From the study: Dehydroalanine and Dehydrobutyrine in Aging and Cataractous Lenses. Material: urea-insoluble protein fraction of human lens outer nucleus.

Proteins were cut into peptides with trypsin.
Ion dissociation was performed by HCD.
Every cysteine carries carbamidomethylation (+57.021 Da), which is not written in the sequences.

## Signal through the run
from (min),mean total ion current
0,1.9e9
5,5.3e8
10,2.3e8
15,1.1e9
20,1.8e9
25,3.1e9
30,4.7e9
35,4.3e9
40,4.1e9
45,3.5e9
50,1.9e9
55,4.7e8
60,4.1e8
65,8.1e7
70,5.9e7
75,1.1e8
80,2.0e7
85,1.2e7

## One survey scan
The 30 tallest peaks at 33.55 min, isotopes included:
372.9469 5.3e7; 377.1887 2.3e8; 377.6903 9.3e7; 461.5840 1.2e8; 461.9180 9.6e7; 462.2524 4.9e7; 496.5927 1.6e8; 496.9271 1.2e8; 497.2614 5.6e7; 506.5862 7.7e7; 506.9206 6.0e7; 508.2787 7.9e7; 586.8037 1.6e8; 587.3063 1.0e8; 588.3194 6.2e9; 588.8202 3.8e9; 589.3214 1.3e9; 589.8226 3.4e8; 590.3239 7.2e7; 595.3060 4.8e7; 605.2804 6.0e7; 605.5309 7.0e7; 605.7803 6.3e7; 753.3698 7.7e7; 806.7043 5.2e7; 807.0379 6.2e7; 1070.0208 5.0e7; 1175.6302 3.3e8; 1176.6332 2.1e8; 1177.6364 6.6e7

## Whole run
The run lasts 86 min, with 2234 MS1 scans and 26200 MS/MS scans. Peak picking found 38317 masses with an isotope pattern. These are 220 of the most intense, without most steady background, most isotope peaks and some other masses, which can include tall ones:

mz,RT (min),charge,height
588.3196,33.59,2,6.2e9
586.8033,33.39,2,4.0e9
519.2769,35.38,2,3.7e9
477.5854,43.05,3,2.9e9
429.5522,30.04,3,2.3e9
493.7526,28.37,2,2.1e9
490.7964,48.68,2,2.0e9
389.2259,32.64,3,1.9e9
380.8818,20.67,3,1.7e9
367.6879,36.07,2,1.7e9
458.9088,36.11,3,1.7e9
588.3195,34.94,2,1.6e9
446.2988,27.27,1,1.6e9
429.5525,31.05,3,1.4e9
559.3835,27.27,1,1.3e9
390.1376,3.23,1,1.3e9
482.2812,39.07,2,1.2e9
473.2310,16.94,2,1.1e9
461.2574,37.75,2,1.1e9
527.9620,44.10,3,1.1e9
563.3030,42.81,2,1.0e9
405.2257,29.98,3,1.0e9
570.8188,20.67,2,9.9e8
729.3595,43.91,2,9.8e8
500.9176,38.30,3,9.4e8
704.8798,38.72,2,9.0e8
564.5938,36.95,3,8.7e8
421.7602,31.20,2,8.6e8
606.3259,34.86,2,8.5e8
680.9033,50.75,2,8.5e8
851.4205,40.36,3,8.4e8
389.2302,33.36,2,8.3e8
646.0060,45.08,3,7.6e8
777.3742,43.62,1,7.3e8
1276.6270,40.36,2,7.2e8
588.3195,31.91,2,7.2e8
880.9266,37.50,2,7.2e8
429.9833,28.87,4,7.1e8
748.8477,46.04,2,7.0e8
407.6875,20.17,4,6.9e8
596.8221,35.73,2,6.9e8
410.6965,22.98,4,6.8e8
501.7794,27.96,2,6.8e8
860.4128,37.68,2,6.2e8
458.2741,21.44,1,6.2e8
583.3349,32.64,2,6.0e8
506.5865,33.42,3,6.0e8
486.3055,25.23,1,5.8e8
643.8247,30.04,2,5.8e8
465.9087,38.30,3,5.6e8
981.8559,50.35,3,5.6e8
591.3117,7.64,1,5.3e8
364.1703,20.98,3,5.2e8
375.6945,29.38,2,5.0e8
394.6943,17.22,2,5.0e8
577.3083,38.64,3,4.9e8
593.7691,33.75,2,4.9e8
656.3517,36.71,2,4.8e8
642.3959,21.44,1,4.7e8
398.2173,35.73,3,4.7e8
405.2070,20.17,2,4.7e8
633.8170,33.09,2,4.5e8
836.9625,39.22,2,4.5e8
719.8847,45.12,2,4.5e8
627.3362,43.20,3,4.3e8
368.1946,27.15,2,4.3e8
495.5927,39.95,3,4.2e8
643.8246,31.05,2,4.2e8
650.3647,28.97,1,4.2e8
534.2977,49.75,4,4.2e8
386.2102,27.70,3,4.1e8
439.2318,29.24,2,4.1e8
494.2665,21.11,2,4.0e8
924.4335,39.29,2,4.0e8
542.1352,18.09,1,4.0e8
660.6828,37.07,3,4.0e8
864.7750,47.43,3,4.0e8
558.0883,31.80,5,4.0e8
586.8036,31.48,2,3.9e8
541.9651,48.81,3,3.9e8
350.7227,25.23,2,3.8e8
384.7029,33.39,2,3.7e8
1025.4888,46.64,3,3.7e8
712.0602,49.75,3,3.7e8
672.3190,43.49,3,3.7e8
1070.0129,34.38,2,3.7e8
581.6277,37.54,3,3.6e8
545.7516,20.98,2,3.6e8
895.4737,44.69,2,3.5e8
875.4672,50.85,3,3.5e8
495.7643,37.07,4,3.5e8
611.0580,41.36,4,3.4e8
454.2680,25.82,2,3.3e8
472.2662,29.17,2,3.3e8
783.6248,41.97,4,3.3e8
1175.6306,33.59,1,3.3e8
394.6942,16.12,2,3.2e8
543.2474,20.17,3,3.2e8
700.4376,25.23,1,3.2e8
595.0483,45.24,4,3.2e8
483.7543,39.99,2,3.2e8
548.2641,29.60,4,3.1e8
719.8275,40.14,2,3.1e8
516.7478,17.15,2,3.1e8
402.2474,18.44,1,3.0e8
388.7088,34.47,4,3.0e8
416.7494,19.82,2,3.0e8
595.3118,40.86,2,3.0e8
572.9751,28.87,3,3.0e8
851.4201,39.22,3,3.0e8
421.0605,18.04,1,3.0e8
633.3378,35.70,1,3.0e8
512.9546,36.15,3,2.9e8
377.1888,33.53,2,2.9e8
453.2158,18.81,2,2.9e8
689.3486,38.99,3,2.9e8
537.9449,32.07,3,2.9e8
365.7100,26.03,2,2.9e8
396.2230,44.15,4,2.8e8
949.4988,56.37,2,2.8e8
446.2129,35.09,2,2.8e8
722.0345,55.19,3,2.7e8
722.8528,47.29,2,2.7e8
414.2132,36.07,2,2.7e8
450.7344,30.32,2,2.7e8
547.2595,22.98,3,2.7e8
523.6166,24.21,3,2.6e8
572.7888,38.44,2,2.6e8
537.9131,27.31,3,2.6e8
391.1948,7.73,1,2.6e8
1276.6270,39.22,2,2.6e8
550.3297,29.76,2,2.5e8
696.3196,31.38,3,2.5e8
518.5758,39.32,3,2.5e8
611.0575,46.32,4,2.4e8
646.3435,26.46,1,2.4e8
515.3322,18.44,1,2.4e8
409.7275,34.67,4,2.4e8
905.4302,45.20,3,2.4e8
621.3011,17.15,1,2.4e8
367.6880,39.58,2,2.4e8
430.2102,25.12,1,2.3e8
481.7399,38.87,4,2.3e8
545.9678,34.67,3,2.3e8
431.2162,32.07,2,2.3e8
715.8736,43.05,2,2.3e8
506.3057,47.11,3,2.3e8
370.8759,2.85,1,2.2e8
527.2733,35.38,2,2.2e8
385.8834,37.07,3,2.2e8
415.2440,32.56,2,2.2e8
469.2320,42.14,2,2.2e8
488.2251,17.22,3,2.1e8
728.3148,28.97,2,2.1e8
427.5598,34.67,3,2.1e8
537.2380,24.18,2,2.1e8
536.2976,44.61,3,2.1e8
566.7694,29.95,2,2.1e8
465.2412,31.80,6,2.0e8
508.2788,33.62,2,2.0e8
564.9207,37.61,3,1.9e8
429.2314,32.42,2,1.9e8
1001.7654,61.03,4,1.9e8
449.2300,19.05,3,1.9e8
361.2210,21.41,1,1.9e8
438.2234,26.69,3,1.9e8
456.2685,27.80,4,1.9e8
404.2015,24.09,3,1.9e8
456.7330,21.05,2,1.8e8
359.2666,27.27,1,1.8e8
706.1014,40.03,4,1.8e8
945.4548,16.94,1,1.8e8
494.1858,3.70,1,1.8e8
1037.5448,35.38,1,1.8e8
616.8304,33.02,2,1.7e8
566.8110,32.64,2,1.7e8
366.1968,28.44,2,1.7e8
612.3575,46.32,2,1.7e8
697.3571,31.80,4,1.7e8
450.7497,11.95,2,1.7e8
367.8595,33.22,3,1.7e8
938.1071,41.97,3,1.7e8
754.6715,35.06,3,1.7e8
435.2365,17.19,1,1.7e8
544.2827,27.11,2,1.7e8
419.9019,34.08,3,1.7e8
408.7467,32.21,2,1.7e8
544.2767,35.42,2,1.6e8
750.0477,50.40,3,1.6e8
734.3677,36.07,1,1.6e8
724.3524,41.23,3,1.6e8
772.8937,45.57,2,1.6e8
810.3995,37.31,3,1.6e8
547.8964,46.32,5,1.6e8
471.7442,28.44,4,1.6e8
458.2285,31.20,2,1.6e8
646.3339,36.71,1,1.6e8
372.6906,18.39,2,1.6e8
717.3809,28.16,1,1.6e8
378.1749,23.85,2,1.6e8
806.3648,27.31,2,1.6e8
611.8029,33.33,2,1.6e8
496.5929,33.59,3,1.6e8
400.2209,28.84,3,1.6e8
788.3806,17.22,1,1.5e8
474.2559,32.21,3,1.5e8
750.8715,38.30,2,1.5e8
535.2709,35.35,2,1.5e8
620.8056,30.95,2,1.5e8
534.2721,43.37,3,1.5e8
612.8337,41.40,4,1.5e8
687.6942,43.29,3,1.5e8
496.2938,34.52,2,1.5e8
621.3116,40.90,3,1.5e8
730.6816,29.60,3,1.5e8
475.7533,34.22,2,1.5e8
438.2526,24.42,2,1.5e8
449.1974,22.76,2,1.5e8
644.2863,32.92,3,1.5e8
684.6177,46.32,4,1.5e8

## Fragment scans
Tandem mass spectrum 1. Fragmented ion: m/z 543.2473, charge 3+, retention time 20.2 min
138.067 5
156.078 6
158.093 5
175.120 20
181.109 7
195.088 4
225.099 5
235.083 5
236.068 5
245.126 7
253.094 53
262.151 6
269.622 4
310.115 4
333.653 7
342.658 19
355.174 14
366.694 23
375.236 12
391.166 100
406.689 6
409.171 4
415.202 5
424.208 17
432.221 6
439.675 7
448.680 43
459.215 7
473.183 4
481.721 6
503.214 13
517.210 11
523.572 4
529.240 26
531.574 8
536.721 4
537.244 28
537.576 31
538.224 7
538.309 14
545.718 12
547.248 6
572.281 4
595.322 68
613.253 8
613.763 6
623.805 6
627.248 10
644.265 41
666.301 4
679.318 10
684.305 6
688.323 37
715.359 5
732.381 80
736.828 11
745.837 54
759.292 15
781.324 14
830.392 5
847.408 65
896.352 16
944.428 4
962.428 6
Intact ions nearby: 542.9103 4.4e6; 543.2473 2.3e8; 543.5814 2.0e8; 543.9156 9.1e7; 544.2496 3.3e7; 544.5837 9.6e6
Interpretation: HN[Deamidated]ERQDDHGYISR
Estimated probability: 99%
From: Alpha-crystallin A chain (CRYAA, P02489)
What each peak is:
138.067 5 ?
156.078 6 ?
158.093 5 y_1-NH3
175.120 20 y_1
181.109 7 ?
195.088 4 internal HG
225.099 5 a_2
235.083 5 b_2-H2O
236.068 5 b_2-NH3
245.126 7 y_2-NH3
253.094 53 b_2
262.151 6 y_2
269.622 4 b_4^2
310.115 4 internal DHG
333.653 7 b_5^2
342.658 19 ?
355.174 14 ?
366.694 23 y_6^2
375.236 12 y_3
391.166 100 b_6^2
406.689 6 ?
409.171 4 ?
415.202 5 y_7-H2O^2
424.208 17 y_7^2
432.221 6 ?
439.675 7 b_7-H2O^2
448.680 43 b_7^2
459.215 7 y_11^3
473.183 4 ?
481.721 6 y_8^2
503.214 13 ?
517.210 11 b_8^2
523.572 4 ?
529.240 26 internal N[Deamidated]ERQ
531.574 8 ?
536.721 4 ?
537.244 28 prec-H2O^3
537.576 31 prec-NH3^3
538.224 7 ?
538.309 14 ?
545.718 12 b_9^2
547.248 6 ?
572.281 4 ?
595.322 68 y_5
613.253 8 ?
613.763 6 ?
623.805 6 y_10^2
627.248 10 b_10^2
644.265 41 ?
666.301 4 b_5
679.318 10 y_11-H2O^2
684.305 6 ?
688.323 37 y_11^2
715.359 5 y_6-NH3
732.381 80 y_6
736.828 11 y_12-H2O^2
745.837 54 y_12^2
759.292 15 ?
781.324 14 b_6
830.392 5 ?
847.408 65 y_7
896.352 16 b_7
944.428 4 y_8-H2O
962.428 6 y_8

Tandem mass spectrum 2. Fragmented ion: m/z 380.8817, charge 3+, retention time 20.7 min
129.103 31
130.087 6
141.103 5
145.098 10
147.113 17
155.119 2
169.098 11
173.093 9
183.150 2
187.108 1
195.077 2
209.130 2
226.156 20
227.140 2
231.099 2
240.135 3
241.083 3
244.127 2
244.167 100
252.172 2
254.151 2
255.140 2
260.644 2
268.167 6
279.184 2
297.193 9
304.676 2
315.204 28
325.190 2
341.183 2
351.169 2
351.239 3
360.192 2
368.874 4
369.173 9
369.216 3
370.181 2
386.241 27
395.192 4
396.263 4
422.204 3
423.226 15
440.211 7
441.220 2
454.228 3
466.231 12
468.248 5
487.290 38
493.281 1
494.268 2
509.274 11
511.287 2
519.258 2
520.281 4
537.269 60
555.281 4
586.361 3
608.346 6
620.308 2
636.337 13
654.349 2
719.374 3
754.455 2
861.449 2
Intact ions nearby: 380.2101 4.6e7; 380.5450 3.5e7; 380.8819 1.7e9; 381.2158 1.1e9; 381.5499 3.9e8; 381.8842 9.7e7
Interpretation: EEKPAVTAAPK
Estimated probability: 99%
From: Alpha-crystallin B chain (CRYAB, P02511)
What each peak is:
129.103 31 y_1-H2O
130.087 6 y_1-NH3
141.103 5 internal PA-CO
145.098 10 internal TA-CO
147.113 17 y_1
155.119 2 ?
169.098 11 internal PA
173.093 9 internal TA
183.150 2 ?
187.108 1 ?
195.077 2 ?
209.130 2 ?
226.156 20 y_2-H2O
227.140 2 y_2-NH3
231.099 2 a_2
240.135 3 internal AAP
241.083 3 b_2-H2O
244.127 2 ?
244.167 100 y_2
252.172 2 ?
254.151 2 ?
255.140 2 ?
260.644 2 ?
268.167 6 internal PAV
279.184 2 ?
297.193 9 y_3-H2O
304.676 2 ?
315.204 28 y_3
325.190 2 ?
341.183 2 internal TAAP
351.169 2 ?
351.239 3 ?
360.192 2 ?
368.874 4 ?
369.173 9 ?
369.216 3 y_4-NH3
370.181 2 ?
386.241 27 y_4
395.192 4 ?
396.263 4 internal KPAV
422.204 3 ?
423.226 15 ?
440.211 7 ?
441.220 2 ?
454.228 3 ?
466.231 12 b_4-H2O
468.248 5 ?
487.290 38 y_5
493.281 1 ?
494.268 2 ?
509.274 11 ?
511.287 2 internal PAVTAA
519.258 2 ?
520.281 4 ?
537.269 60 b_5-H2O
555.281 4 b_5
586.361 3 y_6
608.346 6 ?
620.308 2 ?
636.337 13 b_6-H2O
654.349 2 b_6
719.374 3 ?
754.455 2 y_8
861.449 2 ?

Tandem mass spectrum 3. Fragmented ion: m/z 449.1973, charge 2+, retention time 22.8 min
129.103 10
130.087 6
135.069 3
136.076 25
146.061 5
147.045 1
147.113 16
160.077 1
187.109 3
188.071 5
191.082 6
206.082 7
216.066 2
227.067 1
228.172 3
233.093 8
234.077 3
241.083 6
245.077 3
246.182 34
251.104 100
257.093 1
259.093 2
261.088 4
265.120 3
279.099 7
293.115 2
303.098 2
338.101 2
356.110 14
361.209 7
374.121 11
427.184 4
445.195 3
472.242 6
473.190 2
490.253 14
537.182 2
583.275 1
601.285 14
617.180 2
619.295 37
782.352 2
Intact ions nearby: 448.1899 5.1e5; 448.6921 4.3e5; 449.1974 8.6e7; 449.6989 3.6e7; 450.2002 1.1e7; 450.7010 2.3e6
Interpretation: N[Deamidated]YEEDVK
Estimated probability: 99%
From: Phakinin (BFSP2, Q13515)
What each peak is:
129.103 10 y_1-H2O
130.087 6 y_1-NH3
135.069 3 ?
136.076 25 immonium Y
146.061 5 ?
147.045 1 ?
147.113 16 y_1
160.077 1 ?
187.109 3 ?
188.071 5 ?
191.082 6 ?
206.082 7 ?
216.066 2 ?
227.067 1 internal ED-H2O
228.172 3 y_2-H2O
233.093 8 ?
234.077 3 ?
241.083 6 internal EE-H2O
245.077 3 internal ED
246.182 34 y_2
251.104 100 a_2
257.093 1 ?
259.093 2 internal EE
261.088 4 b_2-H2O
265.120 3 internal YE-CO
279.099 7 b_2
293.115 2 internal YE
303.098 2 ?
338.101 2 ?
356.110 14 internal EED-H2O
361.209 7 y_3
374.121 11 internal EED
427.184 4 ?
445.195 3 ?
472.242 6 y_4-H2O
473.190 2 internal EEDV
490.253 14 y_4
537.182 2 b_4
583.275 1 ?
601.285 14 y_5-H2O
617.180 2 ?
619.295 37 y_5
782.352 2 y_6

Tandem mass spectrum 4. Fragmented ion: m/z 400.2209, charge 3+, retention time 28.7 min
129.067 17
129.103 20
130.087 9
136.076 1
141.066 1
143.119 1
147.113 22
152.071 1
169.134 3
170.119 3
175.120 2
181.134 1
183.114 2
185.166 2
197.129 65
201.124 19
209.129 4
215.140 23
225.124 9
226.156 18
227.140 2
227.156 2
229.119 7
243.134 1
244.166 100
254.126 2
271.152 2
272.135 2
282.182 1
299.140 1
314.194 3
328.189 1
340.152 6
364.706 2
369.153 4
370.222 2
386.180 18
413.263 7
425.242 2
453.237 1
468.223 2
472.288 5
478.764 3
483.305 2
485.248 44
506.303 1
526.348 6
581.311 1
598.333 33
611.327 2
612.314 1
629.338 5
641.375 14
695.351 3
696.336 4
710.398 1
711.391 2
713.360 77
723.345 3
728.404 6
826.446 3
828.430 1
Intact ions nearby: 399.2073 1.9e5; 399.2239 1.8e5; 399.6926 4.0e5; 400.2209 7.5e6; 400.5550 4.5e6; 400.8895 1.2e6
Interpretation: EIDLVNRDPK
Estimated probability: 99%
From: Caveolin-1 (CAV1, Q03135) (or a close relative)
What each peak is:
129.067 17 ?
129.103 20 y_1-H2O
130.087 9 y_1-NH3
136.076 1 ?
141.066 1 ?
143.119 1 ?
147.113 22 y_1
152.071 1 ?
169.134 3 ?
170.119 3 ?
175.120 2 ?
181.134 1 ?
183.114 2 ?
185.166 2 ?
197.129 65 ?
201.124 19 ?
209.129 4 ?
215.140 23 a_2
225.124 9 b_2-H2O
226.156 18 y_2-H2O
227.140 2 y_2-NH3
227.156 2 ?
229.119 7 ?
243.134 1 b_2
244.166 100 y_2
254.126 2 ?
271.152 2 ?
272.135 2 ?
282.182 1 ?
299.140 1 ?
314.194 3 ?
328.189 1 internal DLV
340.152 6 b_3-H2O
364.706 2 y_6^2
369.153 4 ?
370.222 2 internal VNR
386.180 18 internal NRD
413.263 7 ?
425.242 2 ?
453.237 1 b_4-H2O
468.223 2 ?
472.288 5 ?
478.764 3 y_8^2
483.305 2 internal LVNR
485.248 44 internal VNRD
506.303 1 ?
526.348 6 ?
581.311 1 ?
598.333 33 ?
611.327 2 y_5-H2O
612.314 1 y_5-NH3
629.338 5 y_5
641.375 14 ?
695.351 3 ?
696.336 4 ?
710.398 1 y_6-H2O
711.391 2 ?
713.360 77 ?
723.345 3 ?
728.404 6 y_6
826.446 3 ?
828.430 1 ?

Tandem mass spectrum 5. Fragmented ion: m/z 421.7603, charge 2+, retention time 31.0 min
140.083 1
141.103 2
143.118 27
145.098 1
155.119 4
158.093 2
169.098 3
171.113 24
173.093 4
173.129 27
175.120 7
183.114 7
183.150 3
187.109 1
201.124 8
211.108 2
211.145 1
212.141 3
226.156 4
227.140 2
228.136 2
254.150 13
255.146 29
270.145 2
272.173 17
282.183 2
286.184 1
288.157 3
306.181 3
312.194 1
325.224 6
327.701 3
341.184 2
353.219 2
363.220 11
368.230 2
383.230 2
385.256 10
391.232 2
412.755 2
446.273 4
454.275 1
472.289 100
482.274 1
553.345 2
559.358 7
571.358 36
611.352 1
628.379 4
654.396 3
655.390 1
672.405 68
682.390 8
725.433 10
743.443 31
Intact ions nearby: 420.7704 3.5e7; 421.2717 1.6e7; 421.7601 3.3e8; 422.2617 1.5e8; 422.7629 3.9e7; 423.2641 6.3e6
Interpretation: VATVSLPR
Estimated probability: 99%
From: Trypsin (P00761, Sus scrofa), a common contaminant
What each peak is:
140.083 1 ?
141.103 2 ?
143.118 27 a_2
145.098 1 internal AT-CO
155.119 4 ?
158.093 2 y_1-NH3
169.098 3 internal VS-H2O
171.113 24 b_2
173.093 4 internal AT
173.129 27 internal TV-CO
175.120 7 y_1
183.114 7 internal TV-H2O
183.150 3 internal LP-CO
187.109 1 internal VS
201.124 8 internal TV
211.108 2 ?
211.145 1 internal LP
212.141 3 ?
226.156 4 ?
227.140 2 ?
228.136 2 y_4-NH3^2
254.150 13 b_3-H2O
255.146 29 y_2-NH3
270.145 2 internal TVS-H2O
272.173 17 y_2
282.183 2 ?
286.184 1 y_5^2
288.157 3 internal TVS
306.181 3 ?
312.194 1 ?
325.224 6 ?
327.701 3 y_6-H2O^2
341.184 2 ?
353.219 2 b_4-H2O
363.220 11 y_7-H2O^2
368.230 2 y_3-NH3
383.230 2 ?
385.256 10 y_3
391.232 2 ?
412.755 2 prec-H2O^2
446.273 4 ?
454.275 1 y_4-H2O
472.289 100 y_4
482.274 1 ?
553.345 2 ?
559.358 7 ?
571.358 36 y_5
611.352 1 ?
628.379 4 ?
654.396 3 y_6-H2O
655.390 1 ?
672.405 68 y_6
682.390 8 ?
725.433 10 y_7-H2O
743.443 31 y_7

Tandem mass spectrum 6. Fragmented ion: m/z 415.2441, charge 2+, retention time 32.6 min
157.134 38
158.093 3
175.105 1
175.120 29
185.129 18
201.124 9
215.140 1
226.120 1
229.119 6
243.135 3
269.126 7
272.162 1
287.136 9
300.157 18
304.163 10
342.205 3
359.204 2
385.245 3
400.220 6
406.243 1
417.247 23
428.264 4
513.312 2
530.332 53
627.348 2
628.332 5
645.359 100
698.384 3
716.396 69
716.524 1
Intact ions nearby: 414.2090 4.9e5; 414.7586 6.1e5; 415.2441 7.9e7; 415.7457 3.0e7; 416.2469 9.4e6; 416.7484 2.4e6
Interpretation: LADLIER
Estimated probability: 99%
From: Aldehyde dehydrogenase 1A1 (ALDH1A1, P00352) (or a close relative)
What each peak is:
157.134 38 a_2
158.093 3 y_1-NH3
175.105 1 ?
175.120 29 y_1
185.129 18 b_2
201.124 9 internal DL-CO
215.140 1 internal IE-CO
226.120 1 ?
229.119 6 internal DL
243.135 3 internal IE
269.126 7 ?
272.162 1 a_3
287.136 9 y_2-NH3
300.157 18 b_3
304.163 10 y_2
342.205 3 internal DLI
359.204 2 ?
385.245 3 ?
400.220 6 y_3-NH3
406.243 1 prec-H2O^2
417.247 23 y_3
428.264 4 ?
513.312 2 ?
530.332 53 y_4
627.348 2 y_5-H2O
628.332 5 y_5-NH3
645.359 100 y_5
698.384 3 y_6-H2O
716.396 69 y_6
716.524 1 ?

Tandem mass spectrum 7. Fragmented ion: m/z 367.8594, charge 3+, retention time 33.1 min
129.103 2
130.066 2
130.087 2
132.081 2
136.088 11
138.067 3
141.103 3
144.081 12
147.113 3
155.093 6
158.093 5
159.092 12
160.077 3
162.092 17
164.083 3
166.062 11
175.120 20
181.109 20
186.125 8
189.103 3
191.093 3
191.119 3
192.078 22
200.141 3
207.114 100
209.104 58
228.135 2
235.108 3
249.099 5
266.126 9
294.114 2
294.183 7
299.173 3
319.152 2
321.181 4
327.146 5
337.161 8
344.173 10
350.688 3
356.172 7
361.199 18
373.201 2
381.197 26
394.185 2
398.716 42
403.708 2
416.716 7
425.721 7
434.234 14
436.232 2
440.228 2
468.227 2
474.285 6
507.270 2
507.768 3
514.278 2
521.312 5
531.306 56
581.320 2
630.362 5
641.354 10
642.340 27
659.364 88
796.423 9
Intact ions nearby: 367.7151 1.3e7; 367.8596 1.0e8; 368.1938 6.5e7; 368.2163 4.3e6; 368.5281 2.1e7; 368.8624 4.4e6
Interpretation: SFAHQGLWR
Estimated probability: 99%
From: Lens fiber membrane intrinsic protein (LIM2, P55344)
What each peak is:
129.103 2 ?
130.066 2 ?
130.087 2 ?
132.081 2 ?
136.088 11 ?
138.067 3 ?
141.103 3 ?
144.081 12 ?
147.113 3 ?
155.093 6 ?
158.093 5 y_1-NH3
159.092 12 immonium W
160.077 3 ?
162.092 17 ?
164.083 3 ?
166.062 11 ?
175.120 20 y_1
181.109 20 internal AH-CO
186.125 8 ?
189.103 3 ?
191.093 3 ?
191.119 3 ?
192.078 22 ?
200.141 3 ?
207.114 100 a_2
209.104 58 internal AH
228.135 2 ?
235.108 3 b_2
249.099 5 ?
266.126 9 internal HQ
294.114 2 ?
294.183 7 ?
299.173 3 internal QGL
319.152 2 ?
321.181 4 ?
327.146 5 ?
337.161 8 internal AHQ
344.173 10 y_2-NH3
350.688 3 ?
356.172 7 internal FAH
361.199 18 y_2
373.201 2 ?
381.197 26 ?
394.185 2 internal AHQG
398.716 42 y_6^2
403.708 2 ?
416.716 7 ?
425.721 7 y_7-NH3^2
434.234 14 y_7^2
436.232 2 internal HQGL
440.228 2 ?
468.227 2 ?
474.285 6 y_3
507.270 2 ?
507.768 3 y_8^2
514.278 2 y_4-NH3
521.312 5 ?
531.306 56 y_4
581.320 2 ?
630.362 5 ?
641.354 10 ?
642.340 27 y_5-NH3
659.364 88 y_5
796.423 9 y_6

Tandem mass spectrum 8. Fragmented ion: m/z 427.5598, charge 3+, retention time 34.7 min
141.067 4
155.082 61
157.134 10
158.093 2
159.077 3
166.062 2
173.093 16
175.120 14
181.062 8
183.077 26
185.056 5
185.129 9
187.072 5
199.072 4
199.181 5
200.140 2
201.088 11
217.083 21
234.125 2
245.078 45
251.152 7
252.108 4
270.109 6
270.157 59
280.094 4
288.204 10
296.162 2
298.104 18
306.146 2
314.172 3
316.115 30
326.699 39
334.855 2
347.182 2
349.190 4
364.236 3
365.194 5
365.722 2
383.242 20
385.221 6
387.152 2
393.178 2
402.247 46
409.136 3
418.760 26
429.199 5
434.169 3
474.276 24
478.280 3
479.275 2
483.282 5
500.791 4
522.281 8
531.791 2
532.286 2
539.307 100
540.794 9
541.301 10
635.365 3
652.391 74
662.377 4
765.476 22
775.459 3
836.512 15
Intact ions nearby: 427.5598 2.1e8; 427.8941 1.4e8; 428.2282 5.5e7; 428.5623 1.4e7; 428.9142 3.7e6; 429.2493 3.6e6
Interpretation: EADEALLHNLR
Estimated probability: 99%
From: Filensin (BFSP1, Q12934)
What each peak is:
141.067 4 ?
155.082 61 ?
157.134 10 internal AL-CO
158.093 2 y_1-NH3
159.077 3 internal AD-CO
166.062 2 ?
173.093 16 a_2
175.120 14 y_1
181.062 8 ?
183.077 26 b_2-H2O
185.056 5 ?
185.129 9 internal AL
187.072 5 internal AD
199.072 4 ?
199.181 5 ?
200.140 2 ?
201.088 11 b_2
217.083 21 internal DE-CO
234.125 2 ?
245.078 45 internal DE
251.152 7 internal LH
252.108 4 internal HN
270.109 6 ?
270.157 59 y_4^2
280.094 4 ?
288.204 10 y_2
296.162 2 internal EAL-H2O
298.104 18 b_3-H2O
306.146 2 ?
314.172 3 internal EAL
316.115 30 b_3
326.699 39 y_5^2
334.855 2 ?
347.182 2 ?
349.190 4 ?
364.236 3 internal LLH
365.194 5 internal LHN
365.722 2 ?
383.242 20 y_6^2
385.221 6 y_3-NH3
387.152 2 internal ADEA
393.178 2 ?
402.247 46 y_3
409.136 3 ?
418.760 26 y_7^2
429.199 5 internal DEAL
434.169 3 ?
474.276 24 y_8-H2O^2
478.280 3 internal LLHN
479.275 2 ?
483.282 5 y_8^2
500.791 4 ?
522.281 8 y_4-NH3
531.791 2 y_9-H2O^2
532.286 2 y_9-NH3^2
539.307 100 y_4
540.794 9 y_9^2
541.301 10 y_9^2 M+1
635.365 3 y_5-NH3
652.391 74 y_5
662.377 4 ?
765.476 22 y_6
775.459 3 ?
836.512 15 y_7

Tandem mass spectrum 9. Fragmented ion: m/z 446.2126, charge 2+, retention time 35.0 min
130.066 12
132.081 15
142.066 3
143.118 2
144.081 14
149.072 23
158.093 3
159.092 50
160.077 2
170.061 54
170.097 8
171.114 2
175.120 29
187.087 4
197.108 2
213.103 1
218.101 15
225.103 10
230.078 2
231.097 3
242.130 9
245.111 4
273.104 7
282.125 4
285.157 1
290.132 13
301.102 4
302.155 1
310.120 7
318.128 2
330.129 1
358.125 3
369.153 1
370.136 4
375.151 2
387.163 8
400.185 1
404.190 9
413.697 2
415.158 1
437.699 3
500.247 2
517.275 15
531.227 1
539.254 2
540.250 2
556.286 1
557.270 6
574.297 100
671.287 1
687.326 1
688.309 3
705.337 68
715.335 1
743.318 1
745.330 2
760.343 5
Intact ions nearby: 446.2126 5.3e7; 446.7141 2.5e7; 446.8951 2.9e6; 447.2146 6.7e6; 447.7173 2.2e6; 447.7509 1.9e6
Interpretation: WMGLNDR
Estimated probability: 99%
From: Gamma-crystallin S (CRYGS, P22914)
What each peak is:
130.066 12 ?
132.081 15 ?
142.066 3 ?
143.118 2 internal GL-CO
144.081 14 ?
149.072 23 ?
158.093 3 y_1-NH3
159.092 50 immonium W
160.077 2 ?
170.061 54 ?
170.097 8 ?
171.114 2 internal GL
175.120 29 y_1
187.087 4 ?
197.108 2 ?
213.103 1 ?
218.101 15 ?
225.103 10 ?
230.078 2 internal ND
231.097 3 ?
242.130 9 ?
245.111 4 ?
273.104 7 ?
282.125 4 ?
285.157 1 internal GLN
290.132 13 a_2
301.102 4 ?
302.155 1 internal MGL
310.120 7 ?
318.128 2 b_2
330.129 1 ?
358.125 3 ?
369.153 1 ?
370.136 4 ?
375.151 2 b_3
387.163 8 y_3-NH3
400.185 1 internal GLND
404.190 9 y_3
413.697 2 ?
415.158 1 ?
437.699 3 prec-NH3^2
500.247 2 y_4-NH3
517.275 15 y_4
531.227 1 ?
539.254 2 ?
540.250 2 ?
556.286 1 y_5-H2O
557.270 6 y_5-NH3
574.297 100 y_5
671.287 1 ?
687.326 1 y_6-H2O
688.309 3 y_6-NH3
705.337 68 y_6
715.335 1 ?
743.318 1 ?
745.330 2 ?
760.343 5 ?

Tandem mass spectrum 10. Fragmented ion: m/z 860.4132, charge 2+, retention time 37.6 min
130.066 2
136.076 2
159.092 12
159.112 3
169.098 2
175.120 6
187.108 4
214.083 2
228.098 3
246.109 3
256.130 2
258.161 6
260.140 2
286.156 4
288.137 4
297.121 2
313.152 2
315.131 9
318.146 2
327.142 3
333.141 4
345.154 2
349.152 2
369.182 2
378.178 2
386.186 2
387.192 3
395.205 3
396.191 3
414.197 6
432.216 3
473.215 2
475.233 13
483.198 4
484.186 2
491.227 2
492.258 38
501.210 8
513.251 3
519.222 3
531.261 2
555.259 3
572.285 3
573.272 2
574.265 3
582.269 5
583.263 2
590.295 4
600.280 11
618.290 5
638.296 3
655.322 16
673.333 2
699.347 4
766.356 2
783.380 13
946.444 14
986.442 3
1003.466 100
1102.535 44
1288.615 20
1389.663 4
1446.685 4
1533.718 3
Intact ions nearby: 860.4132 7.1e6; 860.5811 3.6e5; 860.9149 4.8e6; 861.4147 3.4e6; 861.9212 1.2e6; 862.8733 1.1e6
Interpretation: VSSGTWVGYQYPGYR
Estimated probability: 99%
From: Beta-crystallin B1 (CRYBB1, P53674)
What each peak is:
130.066 2 ?
136.076 2 immonium Y
159.092 12 immonium W
159.112 3 a_2
169.098 2 b_2-H2O
175.120 6 y_1
187.108 4 b_2
214.083 2 ?
228.098 3 internal SGT-H2O
246.109 3 internal SGT
256.130 2 b_3-H2O
258.161 6 internal WV-CO
260.140 2 internal TW-CO
286.156 4 internal WV
288.137 4 internal TW
297.121 2 ?
313.152 2 b_4-H2O
315.131 9 ?
318.146 2 internal YPG
327.142 3 ?
333.141 4 internal SSGT
345.154 2 internal GTW
349.152 2 internal GYQ
369.182 2 ?
378.178 2 y_3-NH3
386.186 2 ?
387.192 3 ?
395.205 3 y_3
396.191 3 ?
414.197 6 b_5-H2O
432.216 3 ?
473.215 2 ?
475.233 13 y_4-NH3
483.198 4 ?
484.186 2 ?
491.227 2 ?
492.258 38 y_4
501.210 8 ?
513.251 3 ?
519.222 3 ?
531.261 2 ?
555.259 3 ?
572.285 3 ?
573.272 2 ?
574.265 3 ?
582.269 5 ?
583.263 2 ?
590.295 4 a_6
600.280 11 b_6-H2O
618.290 5 b_6
638.296 3 y_5-NH3
655.322 16 y_5
673.333 2 ?
699.347 4 b_7-H2O
766.356 2 y_6-NH3
783.380 13 y_6
946.444 14 y_7
986.442 3 y_8-NH3
1003.466 100 y_8
1102.535 44 y_9
1288.615 20 y_10
1389.663 4 y_11
1446.685 4 y_12
1533.718 3 y_13

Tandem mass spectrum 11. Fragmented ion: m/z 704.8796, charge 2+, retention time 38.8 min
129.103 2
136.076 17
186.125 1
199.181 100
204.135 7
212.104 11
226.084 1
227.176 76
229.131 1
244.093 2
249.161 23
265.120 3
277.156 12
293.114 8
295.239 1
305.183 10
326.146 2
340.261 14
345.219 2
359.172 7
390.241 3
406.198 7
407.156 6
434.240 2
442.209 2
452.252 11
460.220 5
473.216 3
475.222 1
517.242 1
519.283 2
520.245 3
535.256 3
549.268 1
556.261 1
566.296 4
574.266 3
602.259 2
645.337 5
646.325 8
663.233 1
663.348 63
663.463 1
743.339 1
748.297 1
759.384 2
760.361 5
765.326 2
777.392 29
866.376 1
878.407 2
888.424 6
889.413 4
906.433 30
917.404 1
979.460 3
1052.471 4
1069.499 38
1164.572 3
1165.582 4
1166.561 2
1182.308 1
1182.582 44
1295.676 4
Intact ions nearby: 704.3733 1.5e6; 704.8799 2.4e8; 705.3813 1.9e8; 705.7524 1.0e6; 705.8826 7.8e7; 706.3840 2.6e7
Interpretation: IILYENPNFTGK
Estimated probability: 99%
From: Beta-crystallin B2 (CRYBB2, P43320)
What each peak is:
129.103 2 y_1-H2O
136.076 17 immonium Y
186.125 1 y_2-H2O
199.181 100 a_2
204.135 7 y_2
212.104 11 internal NP
226.084 1 internal EN-H2O
227.176 76 b_2
229.131 1 ?
244.093 2 internal EN
249.161 23 internal LY-CO
265.120 3 internal YE-CO
277.156 12 internal LY
293.114 8 internal YE
295.239 1 ?
305.183 10 y_3
326.146 2 internal NPN
340.261 14 b_3
345.219 2 ?
359.172 7 internal PNF
390.241 3 internal ILY
406.198 7 internal LYE
407.156 6 internal YEN
434.240 2 y_4-H2O
442.209 2 ?
452.252 11 y_4
460.220 5 internal PNFT
473.216 3 internal NPNF
475.222 1 ?
517.242 1 internal PNFTG
519.283 2 internal ILYE
520.245 3 internal LYEN
535.256 3 y_9^2
549.268 1 y_5-NH3
556.261 1 ?
566.296 4 y_5
574.266 3 ?
602.259 2 ?
645.337 5 y_6-H2O
646.325 8 y_6-NH3
663.233 1 ?
663.348 63 y_6
663.463 1 ?
743.339 1 ?
748.297 1 ?
759.384 2 y_7-H2O
760.361 5 y_7-NH3
765.326 2 ?
777.392 29 y_7
866.376 1 ?
878.407 2 ?
888.424 6 y_8-H2O
889.413 4 y_8-NH3
906.433 30 y_8
917.404 1 ?
979.460 3 ?
1052.471 4 y_9-NH3
1069.499 38 y_9
1164.572 3 y_10-H2O
1165.582 4 ?
1166.561 2 ?
1182.308 1 ?
1182.582 44 y_10
1295.676 4 y_11

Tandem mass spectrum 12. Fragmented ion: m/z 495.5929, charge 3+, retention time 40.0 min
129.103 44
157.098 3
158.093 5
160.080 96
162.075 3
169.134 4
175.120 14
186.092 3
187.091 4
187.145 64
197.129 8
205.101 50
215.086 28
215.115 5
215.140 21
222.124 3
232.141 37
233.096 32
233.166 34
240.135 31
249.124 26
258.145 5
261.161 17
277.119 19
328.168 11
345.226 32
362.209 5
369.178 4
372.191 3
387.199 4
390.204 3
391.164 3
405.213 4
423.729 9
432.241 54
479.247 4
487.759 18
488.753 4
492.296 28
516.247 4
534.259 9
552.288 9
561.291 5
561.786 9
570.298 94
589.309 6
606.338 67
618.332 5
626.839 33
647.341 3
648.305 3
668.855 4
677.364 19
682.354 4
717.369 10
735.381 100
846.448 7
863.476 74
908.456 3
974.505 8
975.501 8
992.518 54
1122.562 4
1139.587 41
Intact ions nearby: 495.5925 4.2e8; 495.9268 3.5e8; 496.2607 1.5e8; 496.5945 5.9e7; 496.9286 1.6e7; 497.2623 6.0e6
Interpretation: MTIFEKENFIGR
Estimated probability: 99%
From: Beta-crystallin A3 (CRYBA1, P05813)
What each peak is:
129.103 44 ?
157.098 3 ?
158.093 5 y_1-NH3
160.080 96 ?
162.075 3 ?
169.134 4 ?
175.120 14 y_1
186.092 3 ?
187.091 4 ?
187.145 64 internal TI-CO
197.129 8 internal TI-H2O
205.101 50 a_2
215.086 28 b_2-H2O
215.115 5 y_2-NH3
215.140 21 internal TI
222.124 3 ?
232.141 37 y_2
233.096 32 b_2
233.166 34 internal IF-CO
240.135 31 internal EK-H2O
249.124 26 internal FE-CO
258.145 5 internal EK
261.161 17 internal IF
277.119 19 internal FE
328.168 11 b_3-H2O
345.226 32 y_3
362.209 5 internal TIF
369.178 4 ?
372.191 3 internal KEN
387.199 4 ?
390.204 3 internal IFE
391.164 3 internal ENF
405.213 4 internal FEK
423.729 9 y_7-NH3^2
432.241 54 y_7^2
479.247 4 ?
487.759 18 y_8-H2O^2
488.753 4 ?
492.296 28 y_4
516.247 4 ?
534.259 9 internal FEKE
552.288 9 ?
561.291 5 y_9-H2O^2
561.786 9 y_9-NH3^2
570.298 94 y_9^2
589.309 6 y_5-NH3
606.338 67 y_5
618.332 5 y_10-NH3^2
626.839 33 y_10^2
647.341 3 ?
648.305 3 ?
668.855 4 y_11-NH3^2
677.364 19 y_11^2
682.354 4 ?
717.369 10 y_6-H2O
735.381 100 y_6
846.448 7 y_7-NH3
863.476 74 y_7
908.456 3 ?
974.505 8 y_8-H2O
975.501 8 y_8-NH3
992.518 54 y_8
1122.562 4 y_9-NH3
1139.587 41 y_9

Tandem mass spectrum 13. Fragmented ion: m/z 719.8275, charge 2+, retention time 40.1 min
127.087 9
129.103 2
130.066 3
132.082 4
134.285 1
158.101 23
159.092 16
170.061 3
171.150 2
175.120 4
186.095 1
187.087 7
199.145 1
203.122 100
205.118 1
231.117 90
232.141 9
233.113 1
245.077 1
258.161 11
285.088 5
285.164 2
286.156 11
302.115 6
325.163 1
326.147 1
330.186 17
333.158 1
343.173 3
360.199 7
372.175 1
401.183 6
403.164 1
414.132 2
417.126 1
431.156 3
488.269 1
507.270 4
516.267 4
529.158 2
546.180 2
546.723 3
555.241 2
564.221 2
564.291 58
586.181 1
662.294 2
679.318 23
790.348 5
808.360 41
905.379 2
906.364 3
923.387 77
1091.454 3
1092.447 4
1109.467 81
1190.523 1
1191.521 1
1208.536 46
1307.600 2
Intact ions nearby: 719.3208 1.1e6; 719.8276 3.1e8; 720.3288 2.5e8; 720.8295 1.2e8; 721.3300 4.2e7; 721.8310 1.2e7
Interpretation: MVVWDEDGFQGR
Estimated probability: 99%
From: Beta-crystallin A4 (CRYBA4, P53673)
What each peak is:
127.087 9 ?
129.103 2 ?
130.066 3 ?
132.082 4 ?
134.285 1 ?
158.101 23 ?
159.092 16 immonium W
170.061 3 ?
171.150 2 internal VV-CO
175.120 4 y_1
186.095 1 ?
187.087 7 ?
199.145 1 internal VV
203.122 100 a_2
205.118 1 ?
231.117 90 b_2
232.141 9 y_2
233.113 1 ?
245.077 1 internal DE
258.161 11 internal VW-CO
285.088 5 ?
285.164 2 ?
286.156 11 internal VW
302.115 6 internal WD
325.163 1 ?
326.147 1 ?
330.186 17 b_3
333.158 1 internal GFQ
343.173 3 y_3-NH3
360.199 7 y_3
372.175 1 ?
401.183 6 internal VWD
403.164 1 ?
414.132 2 ?
417.126 1 internal DEDG
431.156 3 internal WDE
488.269 1 a_4
507.270 4 y_4
516.267 4 b_4
529.158 2 ?
546.180 2 ?
546.723 3 y_9-NH3^2
555.241 2 y_9^2
564.221 2 ?
564.291 58 y_5
586.181 1 ?
662.294 2 y_6-NH3
679.318 23 y_6
790.348 5 y_7-H2O
808.360 41 y_7
905.379 2 y_8-H2O
906.364 3 y_8-NH3
923.387 77 y_8
1091.454 3 y_9-H2O
1092.447 4 y_9-NH3
1109.467 81 y_9
1190.523 1 y_10-H2O
1191.521 1 y_10-NH3
1208.536 46 y_10
1307.600 2 y_11

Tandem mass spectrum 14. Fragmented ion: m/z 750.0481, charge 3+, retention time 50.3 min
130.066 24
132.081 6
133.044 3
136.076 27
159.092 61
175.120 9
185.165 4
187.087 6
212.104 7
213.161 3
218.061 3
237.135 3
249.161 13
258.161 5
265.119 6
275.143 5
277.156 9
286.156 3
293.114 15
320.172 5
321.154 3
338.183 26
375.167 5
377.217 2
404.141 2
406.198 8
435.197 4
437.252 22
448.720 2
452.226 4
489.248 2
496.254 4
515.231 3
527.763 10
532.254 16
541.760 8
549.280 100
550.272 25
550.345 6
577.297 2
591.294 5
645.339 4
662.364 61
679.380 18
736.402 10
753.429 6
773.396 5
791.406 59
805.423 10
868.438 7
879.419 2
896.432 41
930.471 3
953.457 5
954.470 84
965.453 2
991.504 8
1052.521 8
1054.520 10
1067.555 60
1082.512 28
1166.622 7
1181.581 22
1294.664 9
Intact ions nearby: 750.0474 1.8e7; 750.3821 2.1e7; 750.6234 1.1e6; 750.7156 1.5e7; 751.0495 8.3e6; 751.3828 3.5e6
Interpretation: SLHVLEGCWVLYELPNYR
Estimated probability: 98%
From: Gamma-crystallin C (CRYGC, P07315)
What each peak is:
130.066 24 ?
132.081 6 ?
133.044 3 immonium C(cam)
136.076 27 immonium Y
159.092 61 immonium W
175.120 9 y_1
185.165 4 internal VL-CO
187.087 6 ?
212.104 7 internal PN
213.161 3 internal VL
218.061 3 internal GC
237.135 3 internal HV
249.161 13 internal LY-CO
258.161 5 internal WV-CO
265.119 6 internal YE-CO
275.143 5 y_4^2
277.156 9 internal LY
286.156 3 internal WV
293.114 15 internal YE
320.172 5 b_3-H2O
321.154 3 y_2-NH3
338.183 26 b_3
375.167 5 internal PNY
377.217 2 ?
404.141 2 internal GCW
406.198 8 internal LYE
435.197 4 y_3-NH3
437.252 22 b_4
448.720 2 b_8^2
452.226 4 y_3
489.248 2 ?
496.254 4 ?
515.231 3 ?
527.763 10 ?
532.254 16 y_4-NH3
541.760 8 b_9^2
549.280 100 y_4
550.272 25 ?
550.345 6 ?
577.297 2 ?
591.294 5 b_10^2
645.339 4 y_5-NH3
662.364 61 y_5
679.380 18 b_6
736.402 10 b_7
753.429 6 ?
773.396 5 y_6-H2O
791.406 59 y_6
805.423 10 ?
868.438 7 a_8
879.419 2 ?
896.432 41 b_8
930.471 3 ?
953.457 5 ?
954.470 84 y_7
965.453 2 ?
991.504 8 ?
1052.521 8 ?
1054.520 10 a_9
1067.555 60 y_8
1082.512 28 b_9
1166.622 7 y_9
1181.581 22 b_10
1294.664 9 b_11

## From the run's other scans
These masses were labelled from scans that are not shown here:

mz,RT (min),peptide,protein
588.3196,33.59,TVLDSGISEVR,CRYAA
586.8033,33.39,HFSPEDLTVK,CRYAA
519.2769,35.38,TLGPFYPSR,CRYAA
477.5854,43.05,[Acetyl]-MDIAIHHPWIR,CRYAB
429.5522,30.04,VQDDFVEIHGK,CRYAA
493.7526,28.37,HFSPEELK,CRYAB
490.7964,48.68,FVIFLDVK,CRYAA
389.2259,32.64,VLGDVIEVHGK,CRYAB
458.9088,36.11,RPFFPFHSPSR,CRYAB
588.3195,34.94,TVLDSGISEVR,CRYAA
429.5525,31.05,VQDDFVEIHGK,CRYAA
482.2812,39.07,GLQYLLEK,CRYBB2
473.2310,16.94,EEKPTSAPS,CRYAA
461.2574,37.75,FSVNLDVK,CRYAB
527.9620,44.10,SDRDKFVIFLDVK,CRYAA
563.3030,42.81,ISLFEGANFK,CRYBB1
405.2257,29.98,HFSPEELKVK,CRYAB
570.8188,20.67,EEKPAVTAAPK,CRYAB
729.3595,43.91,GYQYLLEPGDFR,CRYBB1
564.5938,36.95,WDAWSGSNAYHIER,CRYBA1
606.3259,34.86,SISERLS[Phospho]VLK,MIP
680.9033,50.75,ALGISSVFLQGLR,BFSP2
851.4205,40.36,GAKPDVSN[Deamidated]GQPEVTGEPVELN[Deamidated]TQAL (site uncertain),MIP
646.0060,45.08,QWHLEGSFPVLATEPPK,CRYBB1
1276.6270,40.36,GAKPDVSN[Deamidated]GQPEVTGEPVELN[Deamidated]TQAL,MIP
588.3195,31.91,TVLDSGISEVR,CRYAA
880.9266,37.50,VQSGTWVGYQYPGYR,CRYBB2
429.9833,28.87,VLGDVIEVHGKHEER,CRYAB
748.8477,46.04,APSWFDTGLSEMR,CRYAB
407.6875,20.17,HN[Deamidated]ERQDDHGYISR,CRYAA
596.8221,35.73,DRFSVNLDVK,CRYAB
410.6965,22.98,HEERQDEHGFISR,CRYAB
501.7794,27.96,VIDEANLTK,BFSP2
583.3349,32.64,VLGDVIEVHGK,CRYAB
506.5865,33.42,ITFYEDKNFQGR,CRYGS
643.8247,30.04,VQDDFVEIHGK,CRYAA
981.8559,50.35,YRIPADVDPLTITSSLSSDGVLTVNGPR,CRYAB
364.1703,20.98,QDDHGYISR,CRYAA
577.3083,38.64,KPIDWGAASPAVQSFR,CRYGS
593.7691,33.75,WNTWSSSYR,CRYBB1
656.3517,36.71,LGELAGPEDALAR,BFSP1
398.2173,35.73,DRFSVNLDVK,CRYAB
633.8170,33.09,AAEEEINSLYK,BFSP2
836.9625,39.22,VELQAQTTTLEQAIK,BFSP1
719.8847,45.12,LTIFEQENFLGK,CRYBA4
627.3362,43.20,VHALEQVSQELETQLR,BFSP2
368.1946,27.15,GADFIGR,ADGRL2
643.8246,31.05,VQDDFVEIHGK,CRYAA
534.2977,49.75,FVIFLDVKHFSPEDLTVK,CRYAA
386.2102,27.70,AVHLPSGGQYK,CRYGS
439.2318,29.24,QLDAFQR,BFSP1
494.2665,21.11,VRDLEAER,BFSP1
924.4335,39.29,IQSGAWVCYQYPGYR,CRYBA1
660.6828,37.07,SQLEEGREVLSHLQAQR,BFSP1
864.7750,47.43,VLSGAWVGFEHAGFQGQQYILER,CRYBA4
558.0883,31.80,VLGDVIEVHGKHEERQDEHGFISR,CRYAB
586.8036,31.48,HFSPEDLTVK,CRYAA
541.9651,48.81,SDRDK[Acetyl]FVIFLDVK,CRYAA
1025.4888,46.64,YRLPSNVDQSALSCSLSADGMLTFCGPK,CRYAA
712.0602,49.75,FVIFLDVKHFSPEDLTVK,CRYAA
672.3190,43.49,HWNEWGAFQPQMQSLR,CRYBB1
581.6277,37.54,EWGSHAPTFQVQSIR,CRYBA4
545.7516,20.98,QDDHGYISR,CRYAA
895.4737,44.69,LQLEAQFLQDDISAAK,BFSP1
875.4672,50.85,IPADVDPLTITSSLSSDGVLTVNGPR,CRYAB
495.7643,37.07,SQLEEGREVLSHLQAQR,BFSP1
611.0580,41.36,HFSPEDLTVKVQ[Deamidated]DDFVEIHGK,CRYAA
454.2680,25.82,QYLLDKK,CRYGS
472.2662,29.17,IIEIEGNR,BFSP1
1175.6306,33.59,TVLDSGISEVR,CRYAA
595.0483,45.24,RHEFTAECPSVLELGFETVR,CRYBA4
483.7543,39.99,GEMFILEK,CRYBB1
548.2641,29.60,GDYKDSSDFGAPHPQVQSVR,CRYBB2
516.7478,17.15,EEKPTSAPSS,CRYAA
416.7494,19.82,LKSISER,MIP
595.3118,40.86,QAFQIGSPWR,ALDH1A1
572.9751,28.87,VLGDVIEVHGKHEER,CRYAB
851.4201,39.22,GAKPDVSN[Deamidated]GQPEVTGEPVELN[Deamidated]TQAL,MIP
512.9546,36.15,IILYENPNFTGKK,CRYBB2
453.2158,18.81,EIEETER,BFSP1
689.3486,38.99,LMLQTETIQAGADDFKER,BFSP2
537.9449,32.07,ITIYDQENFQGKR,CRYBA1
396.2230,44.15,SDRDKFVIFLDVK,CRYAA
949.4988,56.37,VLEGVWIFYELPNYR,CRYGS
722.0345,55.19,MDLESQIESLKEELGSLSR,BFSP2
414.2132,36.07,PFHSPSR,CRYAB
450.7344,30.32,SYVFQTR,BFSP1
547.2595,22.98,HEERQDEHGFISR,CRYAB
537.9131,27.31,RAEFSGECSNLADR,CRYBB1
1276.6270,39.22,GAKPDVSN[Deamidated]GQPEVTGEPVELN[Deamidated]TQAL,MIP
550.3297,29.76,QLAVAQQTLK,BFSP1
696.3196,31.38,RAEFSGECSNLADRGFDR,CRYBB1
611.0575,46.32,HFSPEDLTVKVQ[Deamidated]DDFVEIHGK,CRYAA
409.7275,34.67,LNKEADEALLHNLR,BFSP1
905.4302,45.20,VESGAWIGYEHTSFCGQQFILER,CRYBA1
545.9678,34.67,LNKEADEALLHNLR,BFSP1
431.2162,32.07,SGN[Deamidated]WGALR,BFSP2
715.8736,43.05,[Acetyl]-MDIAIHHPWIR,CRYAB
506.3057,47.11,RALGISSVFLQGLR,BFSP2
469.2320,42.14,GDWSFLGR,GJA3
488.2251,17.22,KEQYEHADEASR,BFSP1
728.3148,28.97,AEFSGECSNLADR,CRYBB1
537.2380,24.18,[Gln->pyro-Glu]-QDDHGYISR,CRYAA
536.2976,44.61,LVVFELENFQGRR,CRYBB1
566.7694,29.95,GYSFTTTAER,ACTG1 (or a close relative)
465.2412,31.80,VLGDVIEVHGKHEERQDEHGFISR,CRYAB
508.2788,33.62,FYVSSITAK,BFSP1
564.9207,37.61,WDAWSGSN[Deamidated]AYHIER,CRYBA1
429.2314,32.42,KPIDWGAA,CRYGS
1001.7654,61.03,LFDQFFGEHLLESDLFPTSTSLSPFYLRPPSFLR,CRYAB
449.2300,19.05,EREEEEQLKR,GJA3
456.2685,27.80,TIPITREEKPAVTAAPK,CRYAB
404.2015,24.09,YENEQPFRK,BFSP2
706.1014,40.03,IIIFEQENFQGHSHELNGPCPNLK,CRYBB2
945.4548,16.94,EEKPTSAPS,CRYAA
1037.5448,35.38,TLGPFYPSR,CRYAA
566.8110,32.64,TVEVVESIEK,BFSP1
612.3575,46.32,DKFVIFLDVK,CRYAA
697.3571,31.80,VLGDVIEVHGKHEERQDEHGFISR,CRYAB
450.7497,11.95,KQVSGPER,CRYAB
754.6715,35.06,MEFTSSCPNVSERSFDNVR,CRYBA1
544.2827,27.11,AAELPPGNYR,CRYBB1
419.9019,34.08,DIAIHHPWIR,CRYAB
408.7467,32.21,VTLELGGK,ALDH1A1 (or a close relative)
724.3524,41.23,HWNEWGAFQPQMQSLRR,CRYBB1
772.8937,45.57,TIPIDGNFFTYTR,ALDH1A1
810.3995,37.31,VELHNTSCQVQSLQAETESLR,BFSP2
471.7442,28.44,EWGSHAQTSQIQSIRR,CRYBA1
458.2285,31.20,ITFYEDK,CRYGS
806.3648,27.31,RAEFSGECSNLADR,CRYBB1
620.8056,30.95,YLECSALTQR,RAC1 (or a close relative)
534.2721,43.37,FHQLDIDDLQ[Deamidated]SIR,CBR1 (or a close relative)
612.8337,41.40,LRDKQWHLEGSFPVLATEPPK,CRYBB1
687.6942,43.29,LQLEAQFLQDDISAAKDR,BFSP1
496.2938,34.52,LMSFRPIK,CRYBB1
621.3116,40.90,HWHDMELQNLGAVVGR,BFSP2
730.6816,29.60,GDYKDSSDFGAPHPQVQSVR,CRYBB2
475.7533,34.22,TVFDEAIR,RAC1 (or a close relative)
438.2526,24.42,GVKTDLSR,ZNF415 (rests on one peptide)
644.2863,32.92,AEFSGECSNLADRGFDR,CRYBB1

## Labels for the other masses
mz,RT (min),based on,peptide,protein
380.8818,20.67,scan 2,EEKPAVTAAPK,CRYAB
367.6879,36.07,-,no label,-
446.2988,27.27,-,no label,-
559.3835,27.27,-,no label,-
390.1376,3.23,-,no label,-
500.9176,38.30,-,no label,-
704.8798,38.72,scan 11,IILYENPNFTGK,CRYBB2
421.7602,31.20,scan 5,VATVSLPR,"Trypsin (P00761) of Sus scrofa, a contaminant"
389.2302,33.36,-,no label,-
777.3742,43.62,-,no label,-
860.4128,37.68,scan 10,VSSGTWVGYQYPGYR,CRYBB1
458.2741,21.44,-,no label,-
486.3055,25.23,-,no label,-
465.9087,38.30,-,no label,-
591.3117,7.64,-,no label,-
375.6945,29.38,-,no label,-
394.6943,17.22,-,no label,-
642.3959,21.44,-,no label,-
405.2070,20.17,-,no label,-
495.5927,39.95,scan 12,MTIFEKENFIGR,CRYBA1
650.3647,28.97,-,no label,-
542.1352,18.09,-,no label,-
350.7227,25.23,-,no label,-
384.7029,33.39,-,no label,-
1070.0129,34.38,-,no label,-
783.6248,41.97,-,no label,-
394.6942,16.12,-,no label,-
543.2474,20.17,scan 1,HN[Deamidated]ERQDDHGYISR,CRYAA
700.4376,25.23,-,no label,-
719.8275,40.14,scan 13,MVVWDEDGFQGR,CRYBA4
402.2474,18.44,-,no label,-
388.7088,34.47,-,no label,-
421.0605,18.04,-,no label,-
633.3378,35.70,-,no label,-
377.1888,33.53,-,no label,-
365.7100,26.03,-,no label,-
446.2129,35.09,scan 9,WMGLNDR,CRYGS
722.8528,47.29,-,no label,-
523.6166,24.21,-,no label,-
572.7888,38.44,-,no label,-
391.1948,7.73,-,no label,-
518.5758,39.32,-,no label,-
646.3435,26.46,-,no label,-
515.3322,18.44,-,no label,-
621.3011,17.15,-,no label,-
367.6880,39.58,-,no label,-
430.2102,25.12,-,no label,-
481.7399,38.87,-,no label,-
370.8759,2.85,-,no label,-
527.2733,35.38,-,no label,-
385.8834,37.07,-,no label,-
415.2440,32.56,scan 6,LADLIER,ALDH1A1 (or a close relative)
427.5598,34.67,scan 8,EADEALLHNLR,BFSP1
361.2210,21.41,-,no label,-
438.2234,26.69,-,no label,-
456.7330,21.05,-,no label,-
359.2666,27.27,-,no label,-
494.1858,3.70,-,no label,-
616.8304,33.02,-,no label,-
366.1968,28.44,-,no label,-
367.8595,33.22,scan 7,SFAHQGLWR,LIM2
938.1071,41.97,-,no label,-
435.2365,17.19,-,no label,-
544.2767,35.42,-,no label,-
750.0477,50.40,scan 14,SLHVLEGCWVLYELPNYR,CRYGC
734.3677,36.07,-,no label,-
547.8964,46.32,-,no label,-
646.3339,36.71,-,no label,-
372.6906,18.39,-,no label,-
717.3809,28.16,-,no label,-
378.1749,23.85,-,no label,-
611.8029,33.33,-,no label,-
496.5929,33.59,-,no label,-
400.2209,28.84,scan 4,EIDLVNRDPK,CAV1 (or a close relative)
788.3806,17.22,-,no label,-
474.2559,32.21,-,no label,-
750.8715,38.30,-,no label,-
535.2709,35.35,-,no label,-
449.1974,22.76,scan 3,N[Deamidated]YEEDVK,BFSP2
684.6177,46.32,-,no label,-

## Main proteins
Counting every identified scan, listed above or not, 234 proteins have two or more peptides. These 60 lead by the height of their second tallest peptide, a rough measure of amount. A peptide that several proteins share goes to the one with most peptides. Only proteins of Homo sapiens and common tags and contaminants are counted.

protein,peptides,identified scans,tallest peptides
"Alpha-crystallin A chain (CRYAA, P02489)",83,1097,6.2e9 4.0e9 3.7e9
"Alpha-crystallin B chain (CRYAB, P02511)",93,1319,2.9e9 2.1e9 1.9e9
"Beta-crystallin B1 (CRYBB1, P53674)",47,391,1.6e9 1.0e9 9.8e8
"Beta-crystallin B2 (CRYBB2, P43320)",44,269,1.2e9 9.0e8 7.2e8
"Phakinin (BFSP2, Q13515)",68,320,8.5e8 8.5e8 6.8e8
"Lens fiber major intrinsic protein (MIP, P30301)",10,81,8.5e8 8.4e8 3.0e8
"Beta-crystallin A3 (CRYBA1, P05813)",32,209,8.7e8 8.0e8 6.4e8
"Gamma-crystallin S (CRYGS, P22914)",31,204,6.0e8 4.9e8 4.1e8
"Filensin (BFSP1, Q12934)",78,457,4.8e8 4.5e8 4.1e8
"Beta-crystallin A4 (CRYBA4, P53673)",26,159,4.5e8 4.0e8 3.6e8
"Aldehyde dehydrogenase 1A1 (ALDH1A1, P00352)",47,184,3.0e8 2.2e8 1.7e8
"Gap junction alpha-3 protein (GJA3, Q9Y6H8)",15,47,2.2e8 1.9e8 9.9e7
"Actin, cytoplasmic 2 (ACTG1, P63261) (or a close relative)",27,78,2.1e8 1.5e8 1.0e8
"Ras-related C3 botulinum toxin substrate 1 (RAC1, P63000)",12,47,1.5e8 1.5e8 1.5e8
"Lens fiber membrane intrinsic protein (LIM2, P55344)",8,27,1.7e8 1.3e8 3.2e7
"Lactase-like protein (LCTL, Q6UWM7)",29,92,1.1e8 1.1e8 9.6e7
"Brain acid soluble protein 1 (BASP1, P80723)",35,169,1.2e8 1.0e8 7.6e7
"Carbonyl reductase [NADPH] 1 (CBR1, P16152)",22,54,1.5e8 1.0e8 5.3e7
"Gamma-crystallin C (CRYGC, P07315)",16,52,1.6e8 9.9e7 7.3e7
"Carbonic anhydrase 14 (CA14, Q9ULX7)",15,41,1.2e8 9.4e7 7.1e7
"Gamma-crystallin D (CRYGD, P07320)",12,46,1.1e8 7.2e7 5.8e7
"Glyceraldehyde-3-phosphate dehydrogenase (GAPDH, P04406)",30,140,1.1e8 6.9e7 6.8e7
"Sorbitol dehydrogenase (SORD, Q00796)",29,94,8.1e7 6.6e7 6.2e7
"Fructose-bisphosphate aldolase A (ALDOA, P04075)",26,54,8.6e7 5.9e7 4.2e7
"Lengsin (LGSN, Q5TDP6)",9,21,5.7e7 5.6e7 3.6e7
"Phosphoglycerate kinase 1 (PGK1, P00558)",24,55,5.3e7 4.4e7 3.5e7
"Gap junction alpha-8 protein (GJA8, P48165)",21,45,8.9e7 4.2e7 3.9e7
"Caveolin-1 (CAV1, Q03135)",9,32,1.6e8 4.0e7 3.1e7
"Keratin, type II cytoskeletal 1 (KRT1, P04264), a common contaminant",32,51,4.5e7 3.9e7 3.3e7
"Protein 4.1 (EPB41, P11171)",24,49,3.6e7 3.6e7 3.4e7
"Carbonic anhydrase 4 (CA4, P22748)",8,19,5.4e7 3.6e7 2.5e7
"Alpha-enolase (ENO1, P06733)",21,44,3.7e7 3.4e7 2.2e7
"Band 4.1-like protein 2 (EPB41L2, O43491)",21,45,4.1e7 3.3e7 2.6e7
"Glutathione synthetase (GSS, P48637)",26,55,4.1e7 3.2e7 2.6e7
"Spectrin beta chain, non-erythrocytic 1 (SPTBN1, Q01082)",68,108,3.9e7 3.1e7 2.2e7
"L-lactate dehydrogenase A chain (LDHA, P00338)",12,27,3.3e7 3.0e7 2.2e7
"Ras-related protein Rab-6A (RAB6A, P20340)",14,22,3.5e7 2.9e7 2.9e7
"Radixin (RDX, P35241)",21,34,3.4e7 2.7e7 1.6e7
"Rab GDP dissociation inhibitor beta (GDI2, P50395)",13,35,4.5e7 2.5e7 1.3e7
"Transforming protein RhoA (RHOA, P61586)",16,28,4.5e7 2.5e7 2.4e7
"Heat shock protein beta-1 (HSPB1, P04792)",4,17,3.5e7 2.5e7 4.3e6
"Limbic system-associated membrane protein (LSAMP, Q13449)",9,23,5.2e7 2.3e7 2.0e7
"Clusterin (CLU, P10909)",7,10,2.9e7 2.1e7 1.6e7
"Neuronal cell adhesion molecule (NRCAM, Q92823)",20,26,2.4e7 2.0e7 1.7e7
"Lysozyme C (LYZ, P61626)",6,14,4.0e7 2.0e7 1.5e7
"Spectrin alpha chain, non-erythrocytic 1 (SPTAN1, Q13813)",66,98,2.0e7 1.9e7 1.9e7
"Tubulin alpha-1A chain (TUBA1A, Q71U36) (or a close relative)",13,27,2.3e7 1.9e7 1.9e7
"Ras-related protein Rab-10 (RAB10, P61026)",7,12,2.7e7 1.9e7 1.2e7
"14-3-3 protein epsilon (YWHAE, P62258)",8,9,3.1e7 1.9e7 7.8e6
"Pyruvate kinase PKM (PKM, P14618)",31,52,2.9e7 1.8e7 1.6e7
"Keratin, type I cytoskeletal 10 (KRT10, P13645), a common contaminant",18,26,2.1e7 1.8e7 1.2e7
"Galectin-1 (LGALS1, P09382)",9,16,4.1e7 1.8e7 1.7e7
"Glycogen phosphorylase, brain form (PYGB, P11216)",27,38,2.0e7 1.7e7 1.4e7
"Peroxiredoxin-6 (PRDX6, P30041)",14,36,4.1e7 1.7e7 1.4e7
"Flotillin-1 (FLOT1, O75955)",22,32,1.9e7 1.7e7 1.5e7
"Keratin, type I cytoskeletal 9 (KRT9, P35527), a common contaminant",20,28,1.8e7 1.7e7 1.5e7
"Ras-related protein Rab-7a (RAB7A, P51149)",9,15,2.4e7 1.6e7 1.5e7
"Beta-crystallin B3 (CRYBB3, P26998)",7,12,1.8e7 1.6e7 1.5e7
"Ceramide kinase (CERK, Q8TCT0)",17,38,4.5e7 1.5e7 1.3e7
"Sodium/potassium-transporting ATPase subunit alpha-1 (ATP1A1, P05023)",18,26,1.9e7 1.5e7 1.4e7